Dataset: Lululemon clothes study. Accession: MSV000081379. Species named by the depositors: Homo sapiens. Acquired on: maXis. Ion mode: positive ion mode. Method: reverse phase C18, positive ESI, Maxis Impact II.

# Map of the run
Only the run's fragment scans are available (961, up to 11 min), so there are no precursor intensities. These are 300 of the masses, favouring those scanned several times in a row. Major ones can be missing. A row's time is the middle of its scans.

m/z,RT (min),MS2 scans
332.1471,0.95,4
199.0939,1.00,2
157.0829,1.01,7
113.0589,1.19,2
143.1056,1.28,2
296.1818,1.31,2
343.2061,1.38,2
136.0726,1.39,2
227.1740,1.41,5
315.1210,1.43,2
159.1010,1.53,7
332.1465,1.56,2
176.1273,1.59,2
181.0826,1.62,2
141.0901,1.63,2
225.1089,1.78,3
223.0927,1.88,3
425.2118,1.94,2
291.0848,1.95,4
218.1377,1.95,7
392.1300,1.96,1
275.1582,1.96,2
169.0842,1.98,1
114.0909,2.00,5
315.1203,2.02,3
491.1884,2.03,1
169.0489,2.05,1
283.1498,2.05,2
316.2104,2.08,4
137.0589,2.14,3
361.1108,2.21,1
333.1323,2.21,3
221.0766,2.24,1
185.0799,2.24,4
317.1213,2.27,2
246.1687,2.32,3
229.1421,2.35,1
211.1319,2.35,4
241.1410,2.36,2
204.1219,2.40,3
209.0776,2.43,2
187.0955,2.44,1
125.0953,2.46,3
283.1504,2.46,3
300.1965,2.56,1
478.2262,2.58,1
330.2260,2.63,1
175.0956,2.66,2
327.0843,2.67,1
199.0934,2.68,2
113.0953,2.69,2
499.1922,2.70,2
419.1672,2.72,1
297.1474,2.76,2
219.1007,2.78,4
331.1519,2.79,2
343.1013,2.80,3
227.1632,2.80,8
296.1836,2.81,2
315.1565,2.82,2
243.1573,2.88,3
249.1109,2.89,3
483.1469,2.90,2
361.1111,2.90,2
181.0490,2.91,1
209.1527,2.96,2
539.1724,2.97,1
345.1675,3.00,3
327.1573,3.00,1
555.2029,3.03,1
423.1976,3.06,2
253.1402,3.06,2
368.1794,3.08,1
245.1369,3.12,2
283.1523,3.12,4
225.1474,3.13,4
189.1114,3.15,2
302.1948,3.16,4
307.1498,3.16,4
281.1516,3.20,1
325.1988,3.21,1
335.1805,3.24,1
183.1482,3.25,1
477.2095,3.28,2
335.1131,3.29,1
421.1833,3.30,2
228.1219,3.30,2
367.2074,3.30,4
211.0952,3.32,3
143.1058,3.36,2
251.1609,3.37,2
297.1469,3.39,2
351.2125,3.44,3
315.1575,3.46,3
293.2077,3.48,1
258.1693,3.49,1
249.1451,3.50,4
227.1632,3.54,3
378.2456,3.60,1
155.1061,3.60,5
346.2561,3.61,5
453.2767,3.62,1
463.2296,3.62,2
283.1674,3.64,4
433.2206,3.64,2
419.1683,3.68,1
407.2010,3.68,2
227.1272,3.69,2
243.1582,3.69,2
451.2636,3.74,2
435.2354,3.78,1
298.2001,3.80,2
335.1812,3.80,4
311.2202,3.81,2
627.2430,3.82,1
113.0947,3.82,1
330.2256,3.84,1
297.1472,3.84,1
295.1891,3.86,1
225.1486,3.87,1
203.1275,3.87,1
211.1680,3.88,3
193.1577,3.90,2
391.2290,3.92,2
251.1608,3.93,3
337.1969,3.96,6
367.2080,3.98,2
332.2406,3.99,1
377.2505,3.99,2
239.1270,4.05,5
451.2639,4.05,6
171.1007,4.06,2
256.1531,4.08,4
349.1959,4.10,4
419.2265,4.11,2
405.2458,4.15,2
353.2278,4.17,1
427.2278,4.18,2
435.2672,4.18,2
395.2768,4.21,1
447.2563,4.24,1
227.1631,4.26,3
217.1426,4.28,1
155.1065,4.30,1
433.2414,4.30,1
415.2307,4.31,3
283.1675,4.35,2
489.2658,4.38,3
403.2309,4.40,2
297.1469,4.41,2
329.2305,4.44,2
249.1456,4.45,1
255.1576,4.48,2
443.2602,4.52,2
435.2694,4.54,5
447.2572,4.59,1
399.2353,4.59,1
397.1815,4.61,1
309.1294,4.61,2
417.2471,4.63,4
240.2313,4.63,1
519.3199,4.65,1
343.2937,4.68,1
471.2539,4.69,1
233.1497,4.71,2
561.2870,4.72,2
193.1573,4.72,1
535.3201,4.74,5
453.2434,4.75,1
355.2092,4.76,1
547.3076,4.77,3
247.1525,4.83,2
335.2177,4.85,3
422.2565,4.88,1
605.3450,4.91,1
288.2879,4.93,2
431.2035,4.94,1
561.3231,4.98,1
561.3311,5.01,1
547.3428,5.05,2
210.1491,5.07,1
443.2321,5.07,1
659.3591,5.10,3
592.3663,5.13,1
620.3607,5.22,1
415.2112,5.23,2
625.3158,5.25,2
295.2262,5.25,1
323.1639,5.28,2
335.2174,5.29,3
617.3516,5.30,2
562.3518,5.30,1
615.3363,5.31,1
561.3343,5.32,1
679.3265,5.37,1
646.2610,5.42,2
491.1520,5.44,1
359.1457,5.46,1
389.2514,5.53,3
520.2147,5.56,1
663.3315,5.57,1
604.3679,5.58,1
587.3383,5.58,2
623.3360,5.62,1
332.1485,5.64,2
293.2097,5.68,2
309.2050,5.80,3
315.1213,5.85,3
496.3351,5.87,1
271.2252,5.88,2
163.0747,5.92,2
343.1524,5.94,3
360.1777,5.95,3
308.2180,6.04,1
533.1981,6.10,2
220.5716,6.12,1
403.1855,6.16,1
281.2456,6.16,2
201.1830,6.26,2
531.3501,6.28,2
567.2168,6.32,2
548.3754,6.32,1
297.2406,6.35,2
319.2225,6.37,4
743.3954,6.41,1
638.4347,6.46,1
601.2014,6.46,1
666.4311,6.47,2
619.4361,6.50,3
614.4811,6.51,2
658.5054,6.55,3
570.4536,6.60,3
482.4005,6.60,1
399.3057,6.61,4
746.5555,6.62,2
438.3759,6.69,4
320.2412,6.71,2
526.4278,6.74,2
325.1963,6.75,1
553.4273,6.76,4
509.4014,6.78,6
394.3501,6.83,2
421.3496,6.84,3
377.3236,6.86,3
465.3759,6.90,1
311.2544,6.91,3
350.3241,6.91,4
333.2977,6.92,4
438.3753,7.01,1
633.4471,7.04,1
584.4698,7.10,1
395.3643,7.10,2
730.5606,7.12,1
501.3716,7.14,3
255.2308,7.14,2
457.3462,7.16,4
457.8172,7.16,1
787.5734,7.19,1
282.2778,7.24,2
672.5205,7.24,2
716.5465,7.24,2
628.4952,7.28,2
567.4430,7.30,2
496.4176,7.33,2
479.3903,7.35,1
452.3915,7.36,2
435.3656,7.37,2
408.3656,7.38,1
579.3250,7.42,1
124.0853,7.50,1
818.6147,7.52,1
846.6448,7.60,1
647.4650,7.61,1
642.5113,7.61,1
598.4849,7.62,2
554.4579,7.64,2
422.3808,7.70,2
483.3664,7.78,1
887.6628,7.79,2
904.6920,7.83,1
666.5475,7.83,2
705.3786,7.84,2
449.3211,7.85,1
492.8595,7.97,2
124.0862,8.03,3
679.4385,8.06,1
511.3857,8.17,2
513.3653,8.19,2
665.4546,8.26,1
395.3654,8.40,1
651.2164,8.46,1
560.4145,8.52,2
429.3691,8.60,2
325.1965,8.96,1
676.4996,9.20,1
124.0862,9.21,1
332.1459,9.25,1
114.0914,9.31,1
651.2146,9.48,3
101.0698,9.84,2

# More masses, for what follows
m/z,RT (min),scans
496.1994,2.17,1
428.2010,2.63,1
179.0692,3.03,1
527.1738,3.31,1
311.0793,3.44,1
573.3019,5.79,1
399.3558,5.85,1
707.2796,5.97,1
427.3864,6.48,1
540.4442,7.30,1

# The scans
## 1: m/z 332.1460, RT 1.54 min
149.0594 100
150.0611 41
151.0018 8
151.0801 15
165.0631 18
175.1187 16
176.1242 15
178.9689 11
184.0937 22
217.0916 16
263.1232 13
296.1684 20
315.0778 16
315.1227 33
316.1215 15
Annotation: [M+NH4]+ of C18H18O5, probably Diethylene glycol dibenzoate, O=C(OCCOCCOC(=O)c1ccccc1)c1ccccc1. A better scan would help confirm this. (p = 0.73).
Peaks:
  149.0594 C9H9O2+ (*CCOC(=O)c1ccccc1)
  315.1227 C18H19O5+
  316.1215 C17H18NO5+
Candidates for C18H18O5 [M+NH4]+, with the chance of each:
  Diethylene glycol dibenzoate, O=C(OCCOCCOC(=O)c1ccccc1)c1ccccc1 73%
  something else 27%

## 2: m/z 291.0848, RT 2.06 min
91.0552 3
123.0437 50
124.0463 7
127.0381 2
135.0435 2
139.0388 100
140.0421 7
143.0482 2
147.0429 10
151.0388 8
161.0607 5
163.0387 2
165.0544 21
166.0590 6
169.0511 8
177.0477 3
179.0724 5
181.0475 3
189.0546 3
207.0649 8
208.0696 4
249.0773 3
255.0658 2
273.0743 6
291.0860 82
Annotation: Level 2: epicatechin | C15H14O6 | [M+H]+ | Oc1cc(O)c2c(c1)OC(c1ccc(O)c(O)c1)C(O)C2 Ambiguous: 3`,4,4`,5,7-Pentahydroxyflavan (Oc1cc(O)c2c(c1)OC(c1ccc(O)c(O)c1)CC2O) fits too.
Peaks:
  123.0437 C7H7O2+
  127.0381 C6H7O3+
  139.0388 C7H7O3+
  143.0482 C10H7O+
  147.0429 C9H7O2+
  151.0388 C8H7O3+
  161.0607 C10H9O2+
  163.0387 C9H7O3+
  165.0544 C9H9O3+
  169.0511 C8H9O4+
  179.0724 C10H11O3+
  181.0475 C9H9O4+
  189.0546 C11H9O3+
  207.0649 C11H11O4+
  249.0773 C13H13O5+
  273.0743 C15H13O5+
  291.0860 C15H15O6+ (precursor)

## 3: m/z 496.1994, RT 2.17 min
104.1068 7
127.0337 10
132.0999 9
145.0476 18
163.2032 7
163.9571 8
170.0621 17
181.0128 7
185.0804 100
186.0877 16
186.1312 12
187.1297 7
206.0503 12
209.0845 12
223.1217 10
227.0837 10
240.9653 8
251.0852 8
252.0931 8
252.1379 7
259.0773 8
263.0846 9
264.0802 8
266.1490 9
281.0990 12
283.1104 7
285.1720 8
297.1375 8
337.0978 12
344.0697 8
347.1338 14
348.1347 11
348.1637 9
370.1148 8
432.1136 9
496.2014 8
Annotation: Likely Kelampayoside A, COc1cc(OC2OC(COC3OCC(O)(CO)C3O)C(O)C(O)C2O)cc(OC)c1OC or a close isomer (C20H30O13, [M+NH4]+). A better scan would help confirm this. (p = 0.73).
Peaks:
  170.0621 C11H8NO+
  181.0128 C8H5O5+
  185.0804 C9H13O4+
  227.0837 C18H11+
  252.1379 C17H18NO+
  259.0773 C18H11O2+
  285.1720 C15H25O5+
  337.0978 C9H21O13+
  347.1338 C15H23O9+
  348.1637 C15H26NO8+
  496.2014 C20H34NO13+ (precursor)
Candidates for C20H30O13 [M+NH4]+, with the chance of each:
  Kelampayoside A, COc1cc(OC2OC(COC3OCC(O)(CO)C3O)C(O)C(O)C2O)cc(OC)c1OC 6%
  COc1cc(OC2OC(COC3OCC(O)C(O)C3O)C(O)C(O)C2O)cc(OC)c1OC 4%
  something else 90%

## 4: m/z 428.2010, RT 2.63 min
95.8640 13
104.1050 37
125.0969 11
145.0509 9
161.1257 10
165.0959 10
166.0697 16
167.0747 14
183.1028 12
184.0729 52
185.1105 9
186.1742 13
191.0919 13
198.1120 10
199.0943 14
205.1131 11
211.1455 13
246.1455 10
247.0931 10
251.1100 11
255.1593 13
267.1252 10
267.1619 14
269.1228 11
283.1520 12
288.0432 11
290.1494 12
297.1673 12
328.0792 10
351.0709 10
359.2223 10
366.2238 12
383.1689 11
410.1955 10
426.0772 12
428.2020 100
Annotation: Tentatively the lipid LPC 9:1;O2 (C17H34NO9P, [M+H]+). A better scan would help confirm this. (p = 0.67).
Peaks:
  125.0969 C8H13O+
  145.0509 C6H9O4+
  166.0697 C5H12NO5+
  183.1028 C10H15O3+
  184.0729 C5H15NO4P+
  191.0919 C8H15O5+
  198.1120 C10H16NO3+
  199.0943 C10H15O4+
  211.1455 C9H24O3P+
  247.0931 C7H20O7P+
  255.1593 C14H23O4+
  267.1252 C14H19O5+
  267.1619 C15H23O4+
  283.1520 C15H23O5+
  290.1494 C13H25NO4P+
  297.1673 C16H25O5+
  328.0792 C10H19NO9P+
  410.1955 C17H33NO8P+
  428.2020 C17H35NO9P+ (precursor)

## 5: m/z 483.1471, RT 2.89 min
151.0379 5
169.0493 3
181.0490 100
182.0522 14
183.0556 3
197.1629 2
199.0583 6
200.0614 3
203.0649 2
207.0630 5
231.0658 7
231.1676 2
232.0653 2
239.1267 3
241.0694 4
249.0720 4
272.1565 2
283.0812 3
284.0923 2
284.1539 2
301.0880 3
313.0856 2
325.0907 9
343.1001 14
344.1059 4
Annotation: [M+H]+ of C22H26O12; a weak lead is 4-Hydroxy-2-methoxyphenol 1-O-(6-O-syringoyl)glucoside, COc1cc(O)ccc1OC1OC(COC(=O)c2cc(OC)c(O)c(OC)c2)C(O)C(O)C1O or something close to it. (p = 0.51). Class: Tannins.
Peaks:
  151.0379 C8H7O3+
  181.0490 C9H9O4+
  199.0583 C9H11O5+
  207.0630 C11H11O4+
  231.0658 C13H11O4+
  325.0907 C15H17O8+
  343.1001 C15H19O9+
Candidates for C22H26O12 [M+H]+, with the chance of each:
  4-Hydroxy-2-methoxyphenol 1-O-(6-O-syringoyl)glucoside, COc1cc(O)ccc1OC1OC(COC(=O)c2cc(OC)c(O)c(OC)c2)C(O)C(O)C1O 20%
  COc1cc(OC2OC(COC(=O)c3cc(OC)c(O)c(OC)c3)C(O)C(O)C2O)ccc1O 18%
  something else 62%

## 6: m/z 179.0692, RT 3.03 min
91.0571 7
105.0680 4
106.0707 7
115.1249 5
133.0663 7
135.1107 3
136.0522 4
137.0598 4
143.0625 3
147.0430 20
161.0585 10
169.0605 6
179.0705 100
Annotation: [M+H]+ of C10H10O3; a weak lead is Coniferyl aldehyde, COc1cc(C=CC=O)ccc1O or something close to it. (p = 0.61).
Peaks:
  105.0680 C8H9+
  133.0663 C9H9O+
  137.0598 C8H9O2+
  147.0430 C9H7O2+
  161.0585 C10H9O2+
  179.0705 C10H11O3+ (precursor)
Candidates for C10H10O3 [M+H]+, with the chance of each:
  Coniferyl aldehyde, COc1cc(C=CC=O)ccc1O 30%
  Methyl 4-hydroxycinnamate, COC(=O)C=Cc1ccc(O)cc1 17%
  3-(3-hydroxy-4-methoxyphenyl)prop-2-enal, COc1ccc(C=CC=O)cc1O 12%
  something else 41%

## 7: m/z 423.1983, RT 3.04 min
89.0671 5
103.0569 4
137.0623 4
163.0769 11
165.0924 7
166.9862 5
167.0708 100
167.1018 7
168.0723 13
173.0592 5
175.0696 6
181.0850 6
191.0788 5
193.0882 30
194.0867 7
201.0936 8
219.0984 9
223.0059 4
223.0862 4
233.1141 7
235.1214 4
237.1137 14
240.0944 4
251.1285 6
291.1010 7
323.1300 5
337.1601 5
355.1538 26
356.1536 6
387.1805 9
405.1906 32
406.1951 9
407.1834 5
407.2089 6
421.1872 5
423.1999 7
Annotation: [M+H]+ of C22H30O8; best candidate, uncertain: 5,5'-Dimethoxysecoisolariciresinol, COc1cc(CC(CO)C(CO)Cc2cc(OC)c(O)c(OC)c2)cc(OC)c1O. (p = 0.55).
Peaks:
  163.0769 C10H11O2+
  165.0924 C10H13O2+
  167.0708 C9H11O3+
  173.0592 C11H9O2+
  181.0850 C10H13O3+
  193.0882 C11H13O3+
  237.1137 C13H17O4+
  251.1285 C14H19O4+
  291.1010 C19H15O3+
  323.1300 C20H19O4+
  355.1538 C21H23O5+
  387.1805 C22H27O6+
  405.1906 C22H29O7+
  423.1999 C22H31O8+ (precursor)
Candidates for C22H30O8 [M+H]+, with the chance of each:
  5,5'-Dimethoxysecoisolariciresinol, COc1cc(CC(CO)C(CO)Cc2cc(OC)c(O)c(OC)c2)cc(OC)c1O 55%
  something else 45%

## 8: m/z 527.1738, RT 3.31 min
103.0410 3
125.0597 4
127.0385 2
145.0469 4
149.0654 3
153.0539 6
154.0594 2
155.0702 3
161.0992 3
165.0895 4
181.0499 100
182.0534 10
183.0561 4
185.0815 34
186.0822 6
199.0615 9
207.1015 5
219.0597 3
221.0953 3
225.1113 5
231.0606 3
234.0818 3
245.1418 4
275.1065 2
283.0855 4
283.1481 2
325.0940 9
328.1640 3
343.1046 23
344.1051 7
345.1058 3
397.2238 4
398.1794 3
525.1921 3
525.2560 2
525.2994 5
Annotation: [M+H]+ of C24H30O13; a weak lead is COc1cc(C(=O)OCC2OC(Oc3cc(OC)c(OC)c(OC)c3)C(O)C(O)C2O)cc(OC)c1O or something close to it. (p = 0.52). Class: Tannins.
Peaks:
  125.0597 C7H9O2+
  153.0539 C8H9O3+
  165.0895 C10H13O2+
  181.0499 C9H9O4+
  185.0815 C9H13O4+
  199.0615 C9H11O5+
  207.1015 C12H15O3+
  225.1113 C12H17O4+
  325.0940 C15H17O8+
  343.1046 C15H19O9+
Candidates for C24H30O13 [M+H]+, with the chance of each:
  COc1cc(C(=O)OCC2OC(Oc3cc(OC)c(OC)c(OC)c3)C(O)C(O)C2O)cc(OC)c1O 12%
  COc1cc(OC)c(OC2OC(COC(=O)c3cc(OC)c(O)c(OC)c3)C(O)C(O)C2O)c(OC)c1 (in silico) 4%
  something else 84%

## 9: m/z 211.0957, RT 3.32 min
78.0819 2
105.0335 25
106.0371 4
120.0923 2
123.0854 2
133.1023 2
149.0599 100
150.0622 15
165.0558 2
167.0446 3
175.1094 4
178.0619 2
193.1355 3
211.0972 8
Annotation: [M+H]+ of C11H14O4, probably 2-(2-Hydroxyethoxy)ethyl benzoate, O=C(OCCOCCO)c1ccccc1. (p = 0.76). Class: Benzene and substituted derivatives. A better scan would help confirm this.
Peaks:
  105.0335 C7H5O+ benzoyl
  149.0599 C9H9O2+ (*CCOC(=O)c1ccccc1)
  211.0972 C11H15O4+ (precursor)
Candidates for C11H14O4 [M+H]+, with the chance of each:
  2-(2-Hydroxyethoxy)ethyl benzoate, O=C(OCCOCCO)c1ccccc1 76%
  something else 24%

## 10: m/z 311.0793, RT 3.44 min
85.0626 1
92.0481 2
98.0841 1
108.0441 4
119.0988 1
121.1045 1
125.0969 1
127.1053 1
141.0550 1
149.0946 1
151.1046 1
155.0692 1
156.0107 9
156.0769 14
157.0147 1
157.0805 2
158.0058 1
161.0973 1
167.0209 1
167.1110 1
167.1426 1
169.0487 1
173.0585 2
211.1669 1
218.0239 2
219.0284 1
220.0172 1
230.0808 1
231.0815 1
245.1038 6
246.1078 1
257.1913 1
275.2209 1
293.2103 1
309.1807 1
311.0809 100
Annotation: Tentative: Sulfadimethoxine (C12H14N4O4S, [M+H]+), COc1cc(NS(=O)(=O)c2ccc(N)cc2)nc(OC)n1, or a close isomer. Could also be Sulfadoxine (COc1ncnc(NS(=O)(=O)c2ccc(N)cc2)c1OC).
Peaks:
  92.0481 C6H6N+
  108.0441 C6H6NO+
  156.0107 C6H6NO2S+
  156.0769 C6H10N3O2+
  218.0239 C6H8N3O4S+
  245.1038 C12H13N4O2+
  311.0809 C12H15N4O4S+ (precursor)

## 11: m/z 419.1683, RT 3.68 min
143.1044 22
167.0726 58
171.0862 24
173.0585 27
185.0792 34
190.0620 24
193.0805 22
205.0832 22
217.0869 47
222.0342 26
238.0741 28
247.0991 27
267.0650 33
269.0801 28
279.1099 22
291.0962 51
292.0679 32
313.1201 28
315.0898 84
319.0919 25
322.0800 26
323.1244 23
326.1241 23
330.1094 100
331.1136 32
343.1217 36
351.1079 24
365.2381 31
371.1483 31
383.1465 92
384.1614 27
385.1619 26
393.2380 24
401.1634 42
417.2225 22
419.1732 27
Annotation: [M+H]+ of C22H26O8; best candidate, uncertain: syringaresinol, COc1cc(C2OCC3C(c4cc(OC)c(O)c(OC)c4)OCC23)cc(OC)c1O. (p = 0.56).
Peaks:
  173.0585 C11H9O2+
  185.0792 C9H13O4+
  217.0869 C13H13O3+
  247.0991 C14H15O4+
  269.0801 C16H13O4+
  279.1099 C11H19O8+
  315.0898 C17H15O6+
  323.1244 C20H19O4+
  343.1217 C19H19O6+
  351.1079 C17H19O8+
  371.1483 C21H23O6+
  383.1465 C22H23O6+
  401.1634 C22H25O7+
  419.1732 C22H27O8+ (precursor)
Candidates for C22H26O8 [M+H]+, with the chance of each:
  syringaresinol, COc1cc(C2OCC3C(c4cc(OC)c(O)c(OC)c4)OCC23)cc(OC)c1O 56%
  something else 44%

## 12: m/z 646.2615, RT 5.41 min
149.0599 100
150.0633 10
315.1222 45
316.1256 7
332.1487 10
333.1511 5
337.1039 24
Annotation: [2M+NH4]+ of C18H18O5; best candidate, uncertain: Diethylene glycol dibenzoate, O=C(OCCOCCOC(=O)c1ccccc1)c1ccccc1. Another ion of the same compound would help confirm this. (p = 0.64).
Peaks:
  149.0599 C9H9O2+
  315.1222 C18H19O5+
  332.1487 C18H22NO5+

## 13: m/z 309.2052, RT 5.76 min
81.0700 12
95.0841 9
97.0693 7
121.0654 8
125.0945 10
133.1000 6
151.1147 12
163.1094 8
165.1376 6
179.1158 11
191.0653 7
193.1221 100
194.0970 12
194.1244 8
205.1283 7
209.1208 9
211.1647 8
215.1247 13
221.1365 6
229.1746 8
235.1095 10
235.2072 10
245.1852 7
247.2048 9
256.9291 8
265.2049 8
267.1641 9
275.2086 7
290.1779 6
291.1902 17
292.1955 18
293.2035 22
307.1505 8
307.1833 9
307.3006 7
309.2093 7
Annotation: Likely the lipid FA 18:4;O2 (C18H28O4, [M+H]+). (p = 0.83).
Peaks:
  81.0700 C6H9+
  95.0841 C7H11+
  121.0654 C8H9O+
  125.0945 C8H13O+
  133.1000 C10H13+
  193.1221 C12H17O2+
  235.2072 C16H27O+
  247.2048 C17H27O+
  309.2093 C18H29O4+ (precursor)

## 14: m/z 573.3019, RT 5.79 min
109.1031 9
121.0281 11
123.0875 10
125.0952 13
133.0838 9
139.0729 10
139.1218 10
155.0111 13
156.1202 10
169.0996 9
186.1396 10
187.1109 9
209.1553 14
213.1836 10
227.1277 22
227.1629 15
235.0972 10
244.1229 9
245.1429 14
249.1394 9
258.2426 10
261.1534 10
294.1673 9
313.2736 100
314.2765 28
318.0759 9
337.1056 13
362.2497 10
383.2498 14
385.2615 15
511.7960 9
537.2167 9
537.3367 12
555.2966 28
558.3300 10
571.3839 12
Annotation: Tentatively the lipid LPI 16:0 (C25H49O12P, [M+H]+). (p = 0.57).
Peaks:
  109.1031 C8H13+
  121.0281 C7H5O2+
  125.0952 C8H13O+
  187.1109 C13H15O+
  209.1553 C13H21O2+
  213.1836 C13H25O2+
  227.1277 C12H19O4+
  227.1629 C13H23O3+
  235.0972 C13H15O4+
  313.2736 C19H37O3+
  385.2615 C21H37O6+
  555.2966 C25H48O11P+

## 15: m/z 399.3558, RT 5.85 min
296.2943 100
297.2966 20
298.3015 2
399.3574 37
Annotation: Likely pendecamaine, CCCCCCCCCCCCCCCC(=O)NCCC[N+](C)(C)CC(=O)[O-] or a close isomer (C23H46N2O3, [M+H]+). (p = 0.80).
Peaks:
  296.2943 C19H38NO+
  399.3574 C23H47N2O3+ (precursor)

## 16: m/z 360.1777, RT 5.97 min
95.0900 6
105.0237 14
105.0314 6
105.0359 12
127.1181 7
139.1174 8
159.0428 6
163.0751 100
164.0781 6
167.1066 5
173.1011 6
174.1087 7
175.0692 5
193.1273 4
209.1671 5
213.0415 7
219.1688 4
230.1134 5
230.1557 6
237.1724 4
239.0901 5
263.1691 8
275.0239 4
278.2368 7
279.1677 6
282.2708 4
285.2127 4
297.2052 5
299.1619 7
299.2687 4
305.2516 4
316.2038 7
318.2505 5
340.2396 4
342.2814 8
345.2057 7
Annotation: Likely Di(propylene glycol) dibenzoate, CC(COCC(C)OC(=O)c1ccccc1)OC(=O)c1ccccc1 or a close isomer (C20H22O5, [M+NH4]+). A better scan would help confirm this. (p = 0.79).
Peaks:
  159.0428 C10H7O2+
  163.0751 C10H11O2+
  167.1066 C10H15O2+
  230.1557 C15H20NO+
  239.0901 C12H15O5+
  299.1619 C19H23O3+
Candidates for C20H22O5 [M+NH4]+, with the chance of each:
  Di(propylene glycol) dibenzoate, CC(COCC(C)OC(=O)c1ccccc1)OC(=O)c1ccccc1 46%
  2-(2-benzoyloxypropoxy)propyl benzoate, CC(COC(=O)c1ccccc1)OCC(C)OC(=O)c1ccccc1 19%
  2-(1-benzoyloxypropan-2-yloxy)propyl benzoate, CC(COC(=O)c1ccccc1)OC(C)COC(=O)c1ccccc1 9%
  3-(3-benzoyloxypropoxy)propyl benzoate, O=C(OCCCOCCCOC(=O)c1ccccc1)c1ccccc1 8%
  something else 18%

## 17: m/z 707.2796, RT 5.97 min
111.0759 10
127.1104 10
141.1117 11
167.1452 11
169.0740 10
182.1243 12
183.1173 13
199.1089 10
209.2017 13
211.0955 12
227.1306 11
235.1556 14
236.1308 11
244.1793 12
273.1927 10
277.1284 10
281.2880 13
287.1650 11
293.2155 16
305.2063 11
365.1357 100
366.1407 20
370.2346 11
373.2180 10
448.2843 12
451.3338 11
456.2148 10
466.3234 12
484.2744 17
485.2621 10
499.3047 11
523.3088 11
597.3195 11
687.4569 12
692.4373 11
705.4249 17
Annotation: Elutes with scan 16, and the two masses fit one molecule, C20H22O5, as [M+NH4]+ there and [2M+Na]+ here. [2M+Na]+ of C20H22O5; a weak lead is Di(propylene glycol) dibenzoate, CC(COCC(C)OC(=O)c1ccccc1)OC(=O)c1ccccc1 or something close to it. Another ion of the same compound would help confirm this. (p = 0.51).
Peaks:
  127.1104 C8H15O+
  183.1173 C14H15+
  199.1089 C12H16NaO+
  227.1306 C12H19O4+
  235.1556 C11H23O5+
  305.2063 C17H30NaO3+
  485.2621 C30H38NaO4+
  499.3047 C37H39O+

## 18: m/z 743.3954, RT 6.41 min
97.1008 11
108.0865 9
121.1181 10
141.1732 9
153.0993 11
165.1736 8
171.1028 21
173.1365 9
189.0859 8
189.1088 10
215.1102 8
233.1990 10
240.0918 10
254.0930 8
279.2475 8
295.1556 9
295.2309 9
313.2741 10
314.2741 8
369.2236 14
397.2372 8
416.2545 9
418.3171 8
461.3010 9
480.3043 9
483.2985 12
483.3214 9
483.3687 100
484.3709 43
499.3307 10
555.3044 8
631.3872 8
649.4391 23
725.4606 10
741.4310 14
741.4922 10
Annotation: Tentatively the lipid PI 25:1;O2 (C34H63O15P, [M+H]+). (p = 0.54).
Peaks:
  97.1008 C7H13+
  171.1028 C9H15O3+
  295.1556 C16H23O5+
  313.2741 C19H37O3+
  461.3010 C24H46O6P+
  483.2985 C26H43O8+
  483.3687 C28H51O6+

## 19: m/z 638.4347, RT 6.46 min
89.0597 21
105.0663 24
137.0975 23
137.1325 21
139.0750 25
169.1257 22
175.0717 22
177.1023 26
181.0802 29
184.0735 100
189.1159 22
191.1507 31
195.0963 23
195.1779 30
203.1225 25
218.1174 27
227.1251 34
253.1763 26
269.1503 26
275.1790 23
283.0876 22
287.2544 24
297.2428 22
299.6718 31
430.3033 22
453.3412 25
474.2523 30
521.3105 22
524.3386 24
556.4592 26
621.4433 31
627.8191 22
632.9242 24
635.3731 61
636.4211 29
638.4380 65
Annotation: Tentatively the lipid PS O-26:0 (C32H64NO9P, [M+H]+). A better scan would help confirm this. (p = 0.50).
Peaks:
  137.0975 C9H13O+
  137.1325 C10H17+
  139.0750 C8H11O2+
  184.0735 C5H15NO4P+
  218.1174 C13H16NO2+
  269.1503 C11H26O5P+
  297.2428 C18H33O3+
  430.3033 C23H45NO4P+
  524.3386 C25H51NO8P+
  556.4592 C32H62NO6+
  638.4380 C32H65NO9P+ (precursor)

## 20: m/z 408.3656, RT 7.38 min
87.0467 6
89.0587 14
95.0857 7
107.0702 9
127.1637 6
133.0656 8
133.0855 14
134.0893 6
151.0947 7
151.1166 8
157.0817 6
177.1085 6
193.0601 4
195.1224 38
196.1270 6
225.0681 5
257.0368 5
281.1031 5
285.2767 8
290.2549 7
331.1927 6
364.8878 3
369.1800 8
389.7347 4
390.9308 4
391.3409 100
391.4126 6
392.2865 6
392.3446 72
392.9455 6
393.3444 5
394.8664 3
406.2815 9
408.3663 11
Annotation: [M+NH4]+ of C22H46O5; a weak lead is 2-[2-[2-(2-tetradecoxyethoxy)ethoxy]ethoxy]ethanol, CCCCCCCCCCCCCCOCCOCCOCCOCCO or something close to it. (p = 0.58).
Peaks:
  95.0857 C7H11+
  107.0702 C4H11O3+
  151.0947 C6H15O4+
  195.1224 C8H19O5+
  391.3409 C22H47O5+
  408.3663 C22H50NO5+ (precursor)

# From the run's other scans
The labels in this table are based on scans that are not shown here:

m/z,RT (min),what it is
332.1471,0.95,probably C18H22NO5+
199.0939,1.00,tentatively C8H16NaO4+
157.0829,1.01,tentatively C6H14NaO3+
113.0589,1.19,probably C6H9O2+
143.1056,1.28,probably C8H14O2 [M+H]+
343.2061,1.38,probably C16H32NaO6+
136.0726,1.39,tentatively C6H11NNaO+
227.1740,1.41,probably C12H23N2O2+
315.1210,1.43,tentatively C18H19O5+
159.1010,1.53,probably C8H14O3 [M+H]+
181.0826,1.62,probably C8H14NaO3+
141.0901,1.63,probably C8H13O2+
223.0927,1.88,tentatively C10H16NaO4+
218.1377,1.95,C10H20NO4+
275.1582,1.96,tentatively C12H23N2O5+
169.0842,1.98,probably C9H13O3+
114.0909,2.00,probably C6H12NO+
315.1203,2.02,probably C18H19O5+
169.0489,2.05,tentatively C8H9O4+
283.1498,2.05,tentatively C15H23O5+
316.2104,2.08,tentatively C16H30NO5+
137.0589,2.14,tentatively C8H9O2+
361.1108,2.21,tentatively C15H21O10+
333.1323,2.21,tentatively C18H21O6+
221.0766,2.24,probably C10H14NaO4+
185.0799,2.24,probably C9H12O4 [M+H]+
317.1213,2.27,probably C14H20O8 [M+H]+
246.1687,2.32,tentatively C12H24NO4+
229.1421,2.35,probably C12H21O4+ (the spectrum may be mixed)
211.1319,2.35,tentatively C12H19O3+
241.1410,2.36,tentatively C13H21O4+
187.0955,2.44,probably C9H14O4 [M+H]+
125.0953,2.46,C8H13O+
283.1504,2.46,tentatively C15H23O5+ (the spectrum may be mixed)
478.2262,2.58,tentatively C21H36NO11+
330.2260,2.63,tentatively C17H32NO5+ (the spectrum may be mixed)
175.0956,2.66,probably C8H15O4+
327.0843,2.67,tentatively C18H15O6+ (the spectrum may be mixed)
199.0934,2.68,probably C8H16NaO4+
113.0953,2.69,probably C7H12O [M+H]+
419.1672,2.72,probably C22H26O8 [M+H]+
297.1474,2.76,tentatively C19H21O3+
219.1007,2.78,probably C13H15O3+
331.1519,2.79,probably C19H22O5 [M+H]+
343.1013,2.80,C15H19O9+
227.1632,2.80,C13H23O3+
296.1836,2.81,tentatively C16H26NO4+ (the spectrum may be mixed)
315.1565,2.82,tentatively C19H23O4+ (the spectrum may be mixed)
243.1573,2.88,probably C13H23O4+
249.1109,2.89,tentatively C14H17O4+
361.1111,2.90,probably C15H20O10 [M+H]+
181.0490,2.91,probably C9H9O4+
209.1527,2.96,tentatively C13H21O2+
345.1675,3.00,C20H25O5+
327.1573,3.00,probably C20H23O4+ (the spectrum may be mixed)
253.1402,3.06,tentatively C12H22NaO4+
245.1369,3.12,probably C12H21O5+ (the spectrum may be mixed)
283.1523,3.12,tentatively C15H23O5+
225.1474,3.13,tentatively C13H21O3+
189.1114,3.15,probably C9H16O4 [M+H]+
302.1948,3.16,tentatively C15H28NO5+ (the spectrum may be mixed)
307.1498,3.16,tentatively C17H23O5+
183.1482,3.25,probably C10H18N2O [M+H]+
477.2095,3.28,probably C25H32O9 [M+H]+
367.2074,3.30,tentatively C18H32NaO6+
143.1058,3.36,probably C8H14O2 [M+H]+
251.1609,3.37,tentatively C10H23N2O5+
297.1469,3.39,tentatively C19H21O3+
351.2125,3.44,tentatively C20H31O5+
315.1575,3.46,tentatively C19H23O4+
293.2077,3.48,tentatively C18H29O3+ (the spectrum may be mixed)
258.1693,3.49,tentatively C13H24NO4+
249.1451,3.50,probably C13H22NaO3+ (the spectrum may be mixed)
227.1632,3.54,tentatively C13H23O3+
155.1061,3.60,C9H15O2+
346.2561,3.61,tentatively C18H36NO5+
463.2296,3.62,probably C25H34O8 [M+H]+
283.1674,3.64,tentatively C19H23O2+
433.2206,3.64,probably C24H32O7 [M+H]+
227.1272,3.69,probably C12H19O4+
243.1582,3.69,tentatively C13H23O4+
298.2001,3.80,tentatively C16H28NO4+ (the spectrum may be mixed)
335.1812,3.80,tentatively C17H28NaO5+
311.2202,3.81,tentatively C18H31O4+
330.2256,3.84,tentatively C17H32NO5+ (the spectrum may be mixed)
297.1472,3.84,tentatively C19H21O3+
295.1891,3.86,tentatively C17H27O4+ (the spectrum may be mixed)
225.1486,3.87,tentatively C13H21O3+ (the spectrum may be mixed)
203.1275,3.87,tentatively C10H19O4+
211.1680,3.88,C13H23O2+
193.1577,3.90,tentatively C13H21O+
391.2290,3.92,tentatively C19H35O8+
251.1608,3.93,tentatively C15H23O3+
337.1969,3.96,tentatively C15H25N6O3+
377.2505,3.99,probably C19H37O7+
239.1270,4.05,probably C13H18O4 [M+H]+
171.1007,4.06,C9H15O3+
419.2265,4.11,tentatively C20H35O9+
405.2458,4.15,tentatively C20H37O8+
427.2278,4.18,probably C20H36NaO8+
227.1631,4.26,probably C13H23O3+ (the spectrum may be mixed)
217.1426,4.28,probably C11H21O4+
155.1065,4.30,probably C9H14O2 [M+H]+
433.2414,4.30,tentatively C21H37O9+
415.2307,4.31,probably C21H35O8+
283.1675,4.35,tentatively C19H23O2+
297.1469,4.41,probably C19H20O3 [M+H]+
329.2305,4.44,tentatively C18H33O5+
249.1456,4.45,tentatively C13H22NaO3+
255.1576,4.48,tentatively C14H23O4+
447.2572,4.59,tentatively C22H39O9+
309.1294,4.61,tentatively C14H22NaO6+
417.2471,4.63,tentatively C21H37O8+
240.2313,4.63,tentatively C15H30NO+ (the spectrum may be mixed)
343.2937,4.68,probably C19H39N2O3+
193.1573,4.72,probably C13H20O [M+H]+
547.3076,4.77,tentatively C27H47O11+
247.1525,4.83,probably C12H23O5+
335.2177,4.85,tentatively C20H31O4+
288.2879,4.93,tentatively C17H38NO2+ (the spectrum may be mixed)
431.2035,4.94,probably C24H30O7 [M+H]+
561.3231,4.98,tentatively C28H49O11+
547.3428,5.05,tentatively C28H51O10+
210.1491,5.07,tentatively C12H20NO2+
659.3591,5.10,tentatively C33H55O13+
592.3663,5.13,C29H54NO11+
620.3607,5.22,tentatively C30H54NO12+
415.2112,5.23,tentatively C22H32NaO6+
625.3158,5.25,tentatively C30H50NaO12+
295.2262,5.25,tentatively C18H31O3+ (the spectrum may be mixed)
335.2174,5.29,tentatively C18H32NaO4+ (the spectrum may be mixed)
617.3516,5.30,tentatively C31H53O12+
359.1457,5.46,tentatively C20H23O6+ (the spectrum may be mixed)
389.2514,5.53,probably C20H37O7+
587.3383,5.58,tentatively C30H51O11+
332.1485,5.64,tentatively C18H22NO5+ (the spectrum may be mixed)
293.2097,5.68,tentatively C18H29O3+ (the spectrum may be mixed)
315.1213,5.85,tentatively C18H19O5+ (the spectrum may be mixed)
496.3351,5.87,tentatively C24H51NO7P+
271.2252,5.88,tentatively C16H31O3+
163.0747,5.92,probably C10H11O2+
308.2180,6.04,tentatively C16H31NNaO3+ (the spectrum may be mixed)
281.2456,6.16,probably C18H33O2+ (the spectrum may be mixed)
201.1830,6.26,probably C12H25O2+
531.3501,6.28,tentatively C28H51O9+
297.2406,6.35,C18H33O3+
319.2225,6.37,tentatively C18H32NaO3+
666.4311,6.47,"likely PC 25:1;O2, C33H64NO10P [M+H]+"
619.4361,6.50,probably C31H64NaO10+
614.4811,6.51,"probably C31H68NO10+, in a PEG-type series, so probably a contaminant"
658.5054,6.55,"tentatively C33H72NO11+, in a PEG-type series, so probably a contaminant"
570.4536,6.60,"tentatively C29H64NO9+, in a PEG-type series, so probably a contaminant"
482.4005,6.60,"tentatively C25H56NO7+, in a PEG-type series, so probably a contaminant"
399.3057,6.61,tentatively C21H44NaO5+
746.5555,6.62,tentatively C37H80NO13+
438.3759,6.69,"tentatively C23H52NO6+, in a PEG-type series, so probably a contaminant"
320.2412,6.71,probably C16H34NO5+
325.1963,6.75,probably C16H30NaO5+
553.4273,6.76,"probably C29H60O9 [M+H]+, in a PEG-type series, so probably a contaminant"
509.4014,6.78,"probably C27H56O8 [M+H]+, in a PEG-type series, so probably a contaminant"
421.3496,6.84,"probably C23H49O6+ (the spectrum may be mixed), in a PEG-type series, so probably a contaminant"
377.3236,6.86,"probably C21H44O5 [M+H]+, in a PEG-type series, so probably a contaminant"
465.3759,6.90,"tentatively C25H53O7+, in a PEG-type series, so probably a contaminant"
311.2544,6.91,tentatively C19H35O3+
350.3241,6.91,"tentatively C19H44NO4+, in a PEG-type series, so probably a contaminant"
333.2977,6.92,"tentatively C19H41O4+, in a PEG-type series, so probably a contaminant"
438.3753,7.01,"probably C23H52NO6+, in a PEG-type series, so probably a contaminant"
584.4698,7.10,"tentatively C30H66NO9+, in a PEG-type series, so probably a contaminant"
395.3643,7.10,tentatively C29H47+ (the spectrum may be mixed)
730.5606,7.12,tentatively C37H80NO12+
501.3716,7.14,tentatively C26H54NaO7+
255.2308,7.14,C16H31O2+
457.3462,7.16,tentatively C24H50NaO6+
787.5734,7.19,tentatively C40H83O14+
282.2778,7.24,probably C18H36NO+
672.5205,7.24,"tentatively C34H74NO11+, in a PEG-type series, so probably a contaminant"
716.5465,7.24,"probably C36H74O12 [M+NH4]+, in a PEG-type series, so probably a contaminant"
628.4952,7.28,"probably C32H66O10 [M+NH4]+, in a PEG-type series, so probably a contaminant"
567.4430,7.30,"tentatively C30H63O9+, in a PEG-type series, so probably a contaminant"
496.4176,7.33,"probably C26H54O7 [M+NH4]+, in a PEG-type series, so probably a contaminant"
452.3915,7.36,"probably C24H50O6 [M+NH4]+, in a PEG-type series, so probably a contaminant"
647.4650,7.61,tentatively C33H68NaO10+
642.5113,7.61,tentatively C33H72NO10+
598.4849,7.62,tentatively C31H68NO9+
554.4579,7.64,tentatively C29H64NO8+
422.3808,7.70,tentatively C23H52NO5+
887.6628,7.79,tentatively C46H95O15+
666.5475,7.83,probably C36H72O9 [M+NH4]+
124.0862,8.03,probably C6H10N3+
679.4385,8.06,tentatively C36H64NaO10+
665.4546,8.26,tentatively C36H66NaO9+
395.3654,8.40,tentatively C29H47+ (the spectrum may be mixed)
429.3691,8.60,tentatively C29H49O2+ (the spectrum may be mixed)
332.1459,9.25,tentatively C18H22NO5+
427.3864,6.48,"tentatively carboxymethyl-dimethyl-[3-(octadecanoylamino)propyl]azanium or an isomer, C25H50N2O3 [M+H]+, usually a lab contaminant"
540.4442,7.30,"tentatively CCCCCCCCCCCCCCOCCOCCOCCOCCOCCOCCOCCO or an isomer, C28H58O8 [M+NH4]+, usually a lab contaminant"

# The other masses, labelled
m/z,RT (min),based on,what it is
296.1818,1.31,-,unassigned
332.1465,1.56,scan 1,"likely Diethylene glycol dibenzoate, C18H18O5 [M+NH4]+, usually a lab contaminant"
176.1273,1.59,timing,probably [M+NH4]+ of the molecule that gives 159.1010 (C8H14O3)
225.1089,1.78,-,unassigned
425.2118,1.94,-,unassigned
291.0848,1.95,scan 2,"putatively epicatechin or an isomer, C15H14O6 [M+H]+"
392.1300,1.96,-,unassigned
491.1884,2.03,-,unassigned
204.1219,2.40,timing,probably [M+NH4]+ of the molecule that gives 187.0955 (C9H14O4)
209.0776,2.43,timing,probably [M+Na]+ of the molecule that gives 187.0955 (C9H14O4)
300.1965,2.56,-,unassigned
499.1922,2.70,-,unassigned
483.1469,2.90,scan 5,"tentatively 4-Hydroxy-2-methoxyphenol 1-O-(6-O-syringoyl)glucoside or an isomer, C22H26O12 [M+H]+"
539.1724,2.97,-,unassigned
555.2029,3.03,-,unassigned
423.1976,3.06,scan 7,"tentatively 5,5'-Dimethoxysecoisolariciresinol, C22H30O8 [M+H]+"
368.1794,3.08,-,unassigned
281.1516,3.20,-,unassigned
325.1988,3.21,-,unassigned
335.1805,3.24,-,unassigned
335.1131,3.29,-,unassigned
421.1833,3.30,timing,"probably [2M+H]+ of the molecule that gives 211.0952 (likely 2-(2-Hydroxyethoxy)ethyl benzoate), usually a lab contaminant"
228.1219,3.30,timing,"probably [M+NH4]+ of the molecule that gives 211.0952 (likely 2-(2-Hydroxyethoxy)ethyl benzoate), usually a lab contaminant"
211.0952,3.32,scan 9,"likely 2-(2-Hydroxyethoxy)ethyl benzoate, C11H14O4 [M+H]+, usually a lab contaminant"
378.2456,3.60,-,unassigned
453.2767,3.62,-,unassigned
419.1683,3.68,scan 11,"tentatively syringaresinol, C22H26O8 [M+H]+"
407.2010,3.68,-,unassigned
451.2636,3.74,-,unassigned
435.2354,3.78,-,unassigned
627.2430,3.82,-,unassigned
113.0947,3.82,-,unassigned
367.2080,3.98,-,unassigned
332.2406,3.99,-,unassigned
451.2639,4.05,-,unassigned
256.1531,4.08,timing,probably [M+NH4]+ of the molecule that gives 239.1270 (C13H18O4)
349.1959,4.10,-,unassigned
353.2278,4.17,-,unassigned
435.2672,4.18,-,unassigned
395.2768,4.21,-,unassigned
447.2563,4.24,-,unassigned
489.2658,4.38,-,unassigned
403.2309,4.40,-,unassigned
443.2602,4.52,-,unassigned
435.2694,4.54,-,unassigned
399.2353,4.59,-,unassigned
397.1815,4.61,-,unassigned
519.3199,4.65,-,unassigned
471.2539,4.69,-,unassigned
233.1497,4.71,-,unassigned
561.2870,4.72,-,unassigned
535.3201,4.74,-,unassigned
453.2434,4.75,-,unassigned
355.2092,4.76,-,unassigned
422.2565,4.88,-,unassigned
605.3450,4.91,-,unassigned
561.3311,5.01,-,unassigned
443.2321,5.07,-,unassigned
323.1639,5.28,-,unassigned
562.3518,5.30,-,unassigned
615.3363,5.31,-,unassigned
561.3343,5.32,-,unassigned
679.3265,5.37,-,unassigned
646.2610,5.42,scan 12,"tentatively Diethylene glycol dibenzoate, C18H18O5 [2M+NH4]+, usually a lab contaminant"
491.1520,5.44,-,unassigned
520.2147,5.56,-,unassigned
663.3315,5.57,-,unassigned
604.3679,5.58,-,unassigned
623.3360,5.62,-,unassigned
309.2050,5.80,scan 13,"likely FA 18:4;O2, C18H28O4 [M+H]+"
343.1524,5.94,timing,"probably [M+H]+ of the molecule that gives 360.1777 (likely Di(propylene glycol) dibenzoate or an isomer), usually a lab contaminant"
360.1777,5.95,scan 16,"likely Di(propylene glycol) dibenzoate or an isomer, C20H22O5 [M+NH4]+, usually a lab contaminant"
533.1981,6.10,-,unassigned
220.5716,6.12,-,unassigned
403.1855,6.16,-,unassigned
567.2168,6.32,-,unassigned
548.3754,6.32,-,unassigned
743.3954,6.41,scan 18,"tentatively PI 25:1;O2, C34H63O15P [M+H]+"
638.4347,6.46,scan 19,"tentatively PS O-26:0, C32H64NO9P [M+H]+"
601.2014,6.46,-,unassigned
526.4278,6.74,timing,"probably [M+NH4]+ of the molecule that gives 509.4014 (C27H56O8), in a PEG-type series, so probably a contaminant"
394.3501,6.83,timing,"probably [M+NH4]+ of the molecule that gives 377.3236 (C21H44O5), in a PEG-type series, so probably a contaminant"
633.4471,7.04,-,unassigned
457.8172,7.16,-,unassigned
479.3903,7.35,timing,"probably [M+H]+ of the molecule that gives 496.4176 (C26H54O7), in a PEG-type series, so probably a contaminant"
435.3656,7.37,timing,"probably [M+H]+ of the molecule that gives 452.3915 (C24H50O6), in a PEG-type series, so probably a contaminant"
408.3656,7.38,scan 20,"tentatively 2-[2-[2-(2-tetradecoxyethoxy)ethoxy]ethoxy]ethanol or an isomer, C22H46O5 [M+NH4]+, usually a lab contaminant"
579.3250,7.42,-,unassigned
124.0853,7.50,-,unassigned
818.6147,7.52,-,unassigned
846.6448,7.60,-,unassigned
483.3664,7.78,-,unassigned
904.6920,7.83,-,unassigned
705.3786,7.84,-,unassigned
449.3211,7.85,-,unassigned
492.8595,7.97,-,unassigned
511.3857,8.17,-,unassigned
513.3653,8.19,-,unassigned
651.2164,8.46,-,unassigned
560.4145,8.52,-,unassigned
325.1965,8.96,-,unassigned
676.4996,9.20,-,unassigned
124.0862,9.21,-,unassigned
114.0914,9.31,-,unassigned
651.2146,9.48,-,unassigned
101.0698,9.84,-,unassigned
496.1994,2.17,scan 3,"likely Kelampayoside A or an isomer, C20H30O13 [M+NH4]+"
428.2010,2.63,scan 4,"tentatively LPC 9:1;O2, C17H34NO9P [M+H]+"
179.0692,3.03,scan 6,"tentatively Coniferyl aldehyde or an isomer, C10H10O3 [M+H]+"
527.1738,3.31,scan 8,"tentatively COc1cc(C(=O)OCC2OC(Oc3cc(OC)c(OC)c(OC)c3)C(O)C(O)C2O)cc(OC)c1O or an isomer, C24H30O13 [M+H]+"
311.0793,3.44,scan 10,"tentatively Sulfadimethoxine or an isomer, C12H14N4O4S [M+H]+, often an added standard"
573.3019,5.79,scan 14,"tentatively LPI 16:0, C25H49O12P [M+H]+"
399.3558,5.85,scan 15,"likely pendecamaine or an isomer, C23H46N2O3 [M+H]+, usually a lab contaminant"
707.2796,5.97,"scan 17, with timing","probably [2M+Na]+ of the molecule that gives 360.1777 (likely Di(propylene glycol) dibenzoate or an isomer), usually a lab contaminant"

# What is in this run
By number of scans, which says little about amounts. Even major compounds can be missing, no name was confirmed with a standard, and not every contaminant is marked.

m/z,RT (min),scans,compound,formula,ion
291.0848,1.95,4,putatively epicatechin or an isomer,C15H14O6,[M+H]+
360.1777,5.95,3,"likely Di(propylene glycol) dibenzoate or an isomer, usually a lab contaminant",C20H22O5,[M+NH4]+
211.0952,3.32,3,"likely 2-(2-Hydroxyethoxy)ethyl benzoate, usually a lab contaminant",C11H14O4,[M+H]+
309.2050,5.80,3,likely FA 18:4;O2,C18H28O4,[M+H]+
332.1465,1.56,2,"likely Diethylene glycol dibenzoate, usually a lab contaminant",C18H18O5,[M+NH4]+
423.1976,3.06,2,"tentatively 5,5'-Dimethoxysecoisolariciresinol",C22H30O8,[M+H]+
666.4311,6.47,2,likely PC 25:1;O2,C33H64NO10P,[M+H]+
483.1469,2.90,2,tentatively 4-Hydroxy-2-methoxyphenol 1-O-(6-O-syringoyl)glucoside or an isomer,C22H26O12,[M+H]+
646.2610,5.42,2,"tentatively Diethylene glycol dibenzoate, usually a lab contaminant",C18H18O5,[2M+NH4]+
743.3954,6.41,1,tentatively PI 25:1;O2,C34H63O15P,[M+H]+
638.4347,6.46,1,tentatively PS O-26:0,C32H64NO9P,[M+H]+
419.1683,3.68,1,tentatively syringaresinol,C22H26O8,[M+H]+
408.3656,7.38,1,"tentatively 2-[2-[2-(2-tetradecoxyethoxy)ethoxy]ethoxy]ethanol or an isomer, usually a lab contaminant",C22H46O5,[M+NH4]+
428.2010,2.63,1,tentatively LPC 9:1;O2,C17H34NO9P,[M+H]+
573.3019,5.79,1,tentatively LPI 16:0,C25H49O12P,[M+H]+
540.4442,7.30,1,"tentatively CCCCCCCCCCCCCCOCCOCCOCCOCCOCCOCCOCCO or an isomer, usually a lab contaminant",C28H58O8,[M+NH4]+
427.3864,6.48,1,"tentatively carboxymethyl-dimethyl-[3-(octadecanoylamino)propyl]azanium or an isomer, usually a lab contaminant",C25H50N2O3,[M+H]+
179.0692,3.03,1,tentatively Coniferyl aldehyde or an isomer,C10H10O3,[M+H]+
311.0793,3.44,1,"tentatively Sulfadimethoxine or an isomer, often an added standard",C12H14N4O4S,[M+H]+
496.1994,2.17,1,likely Kelampayoside A or an isomer,C20H30O13,[M+NH4]+
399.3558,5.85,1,"likely pendecamaine or an isomer, usually a lab contaminant",C23H46N2O3,[M+H]+
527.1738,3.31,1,tentatively COc1cc(C(=O)OCC2OC(Oc3cc(OC)c(OC)c(OC)c3)C(O)C(O)C2O)cc(OC)c1O or an isomer,C24H30O13,[M+H]+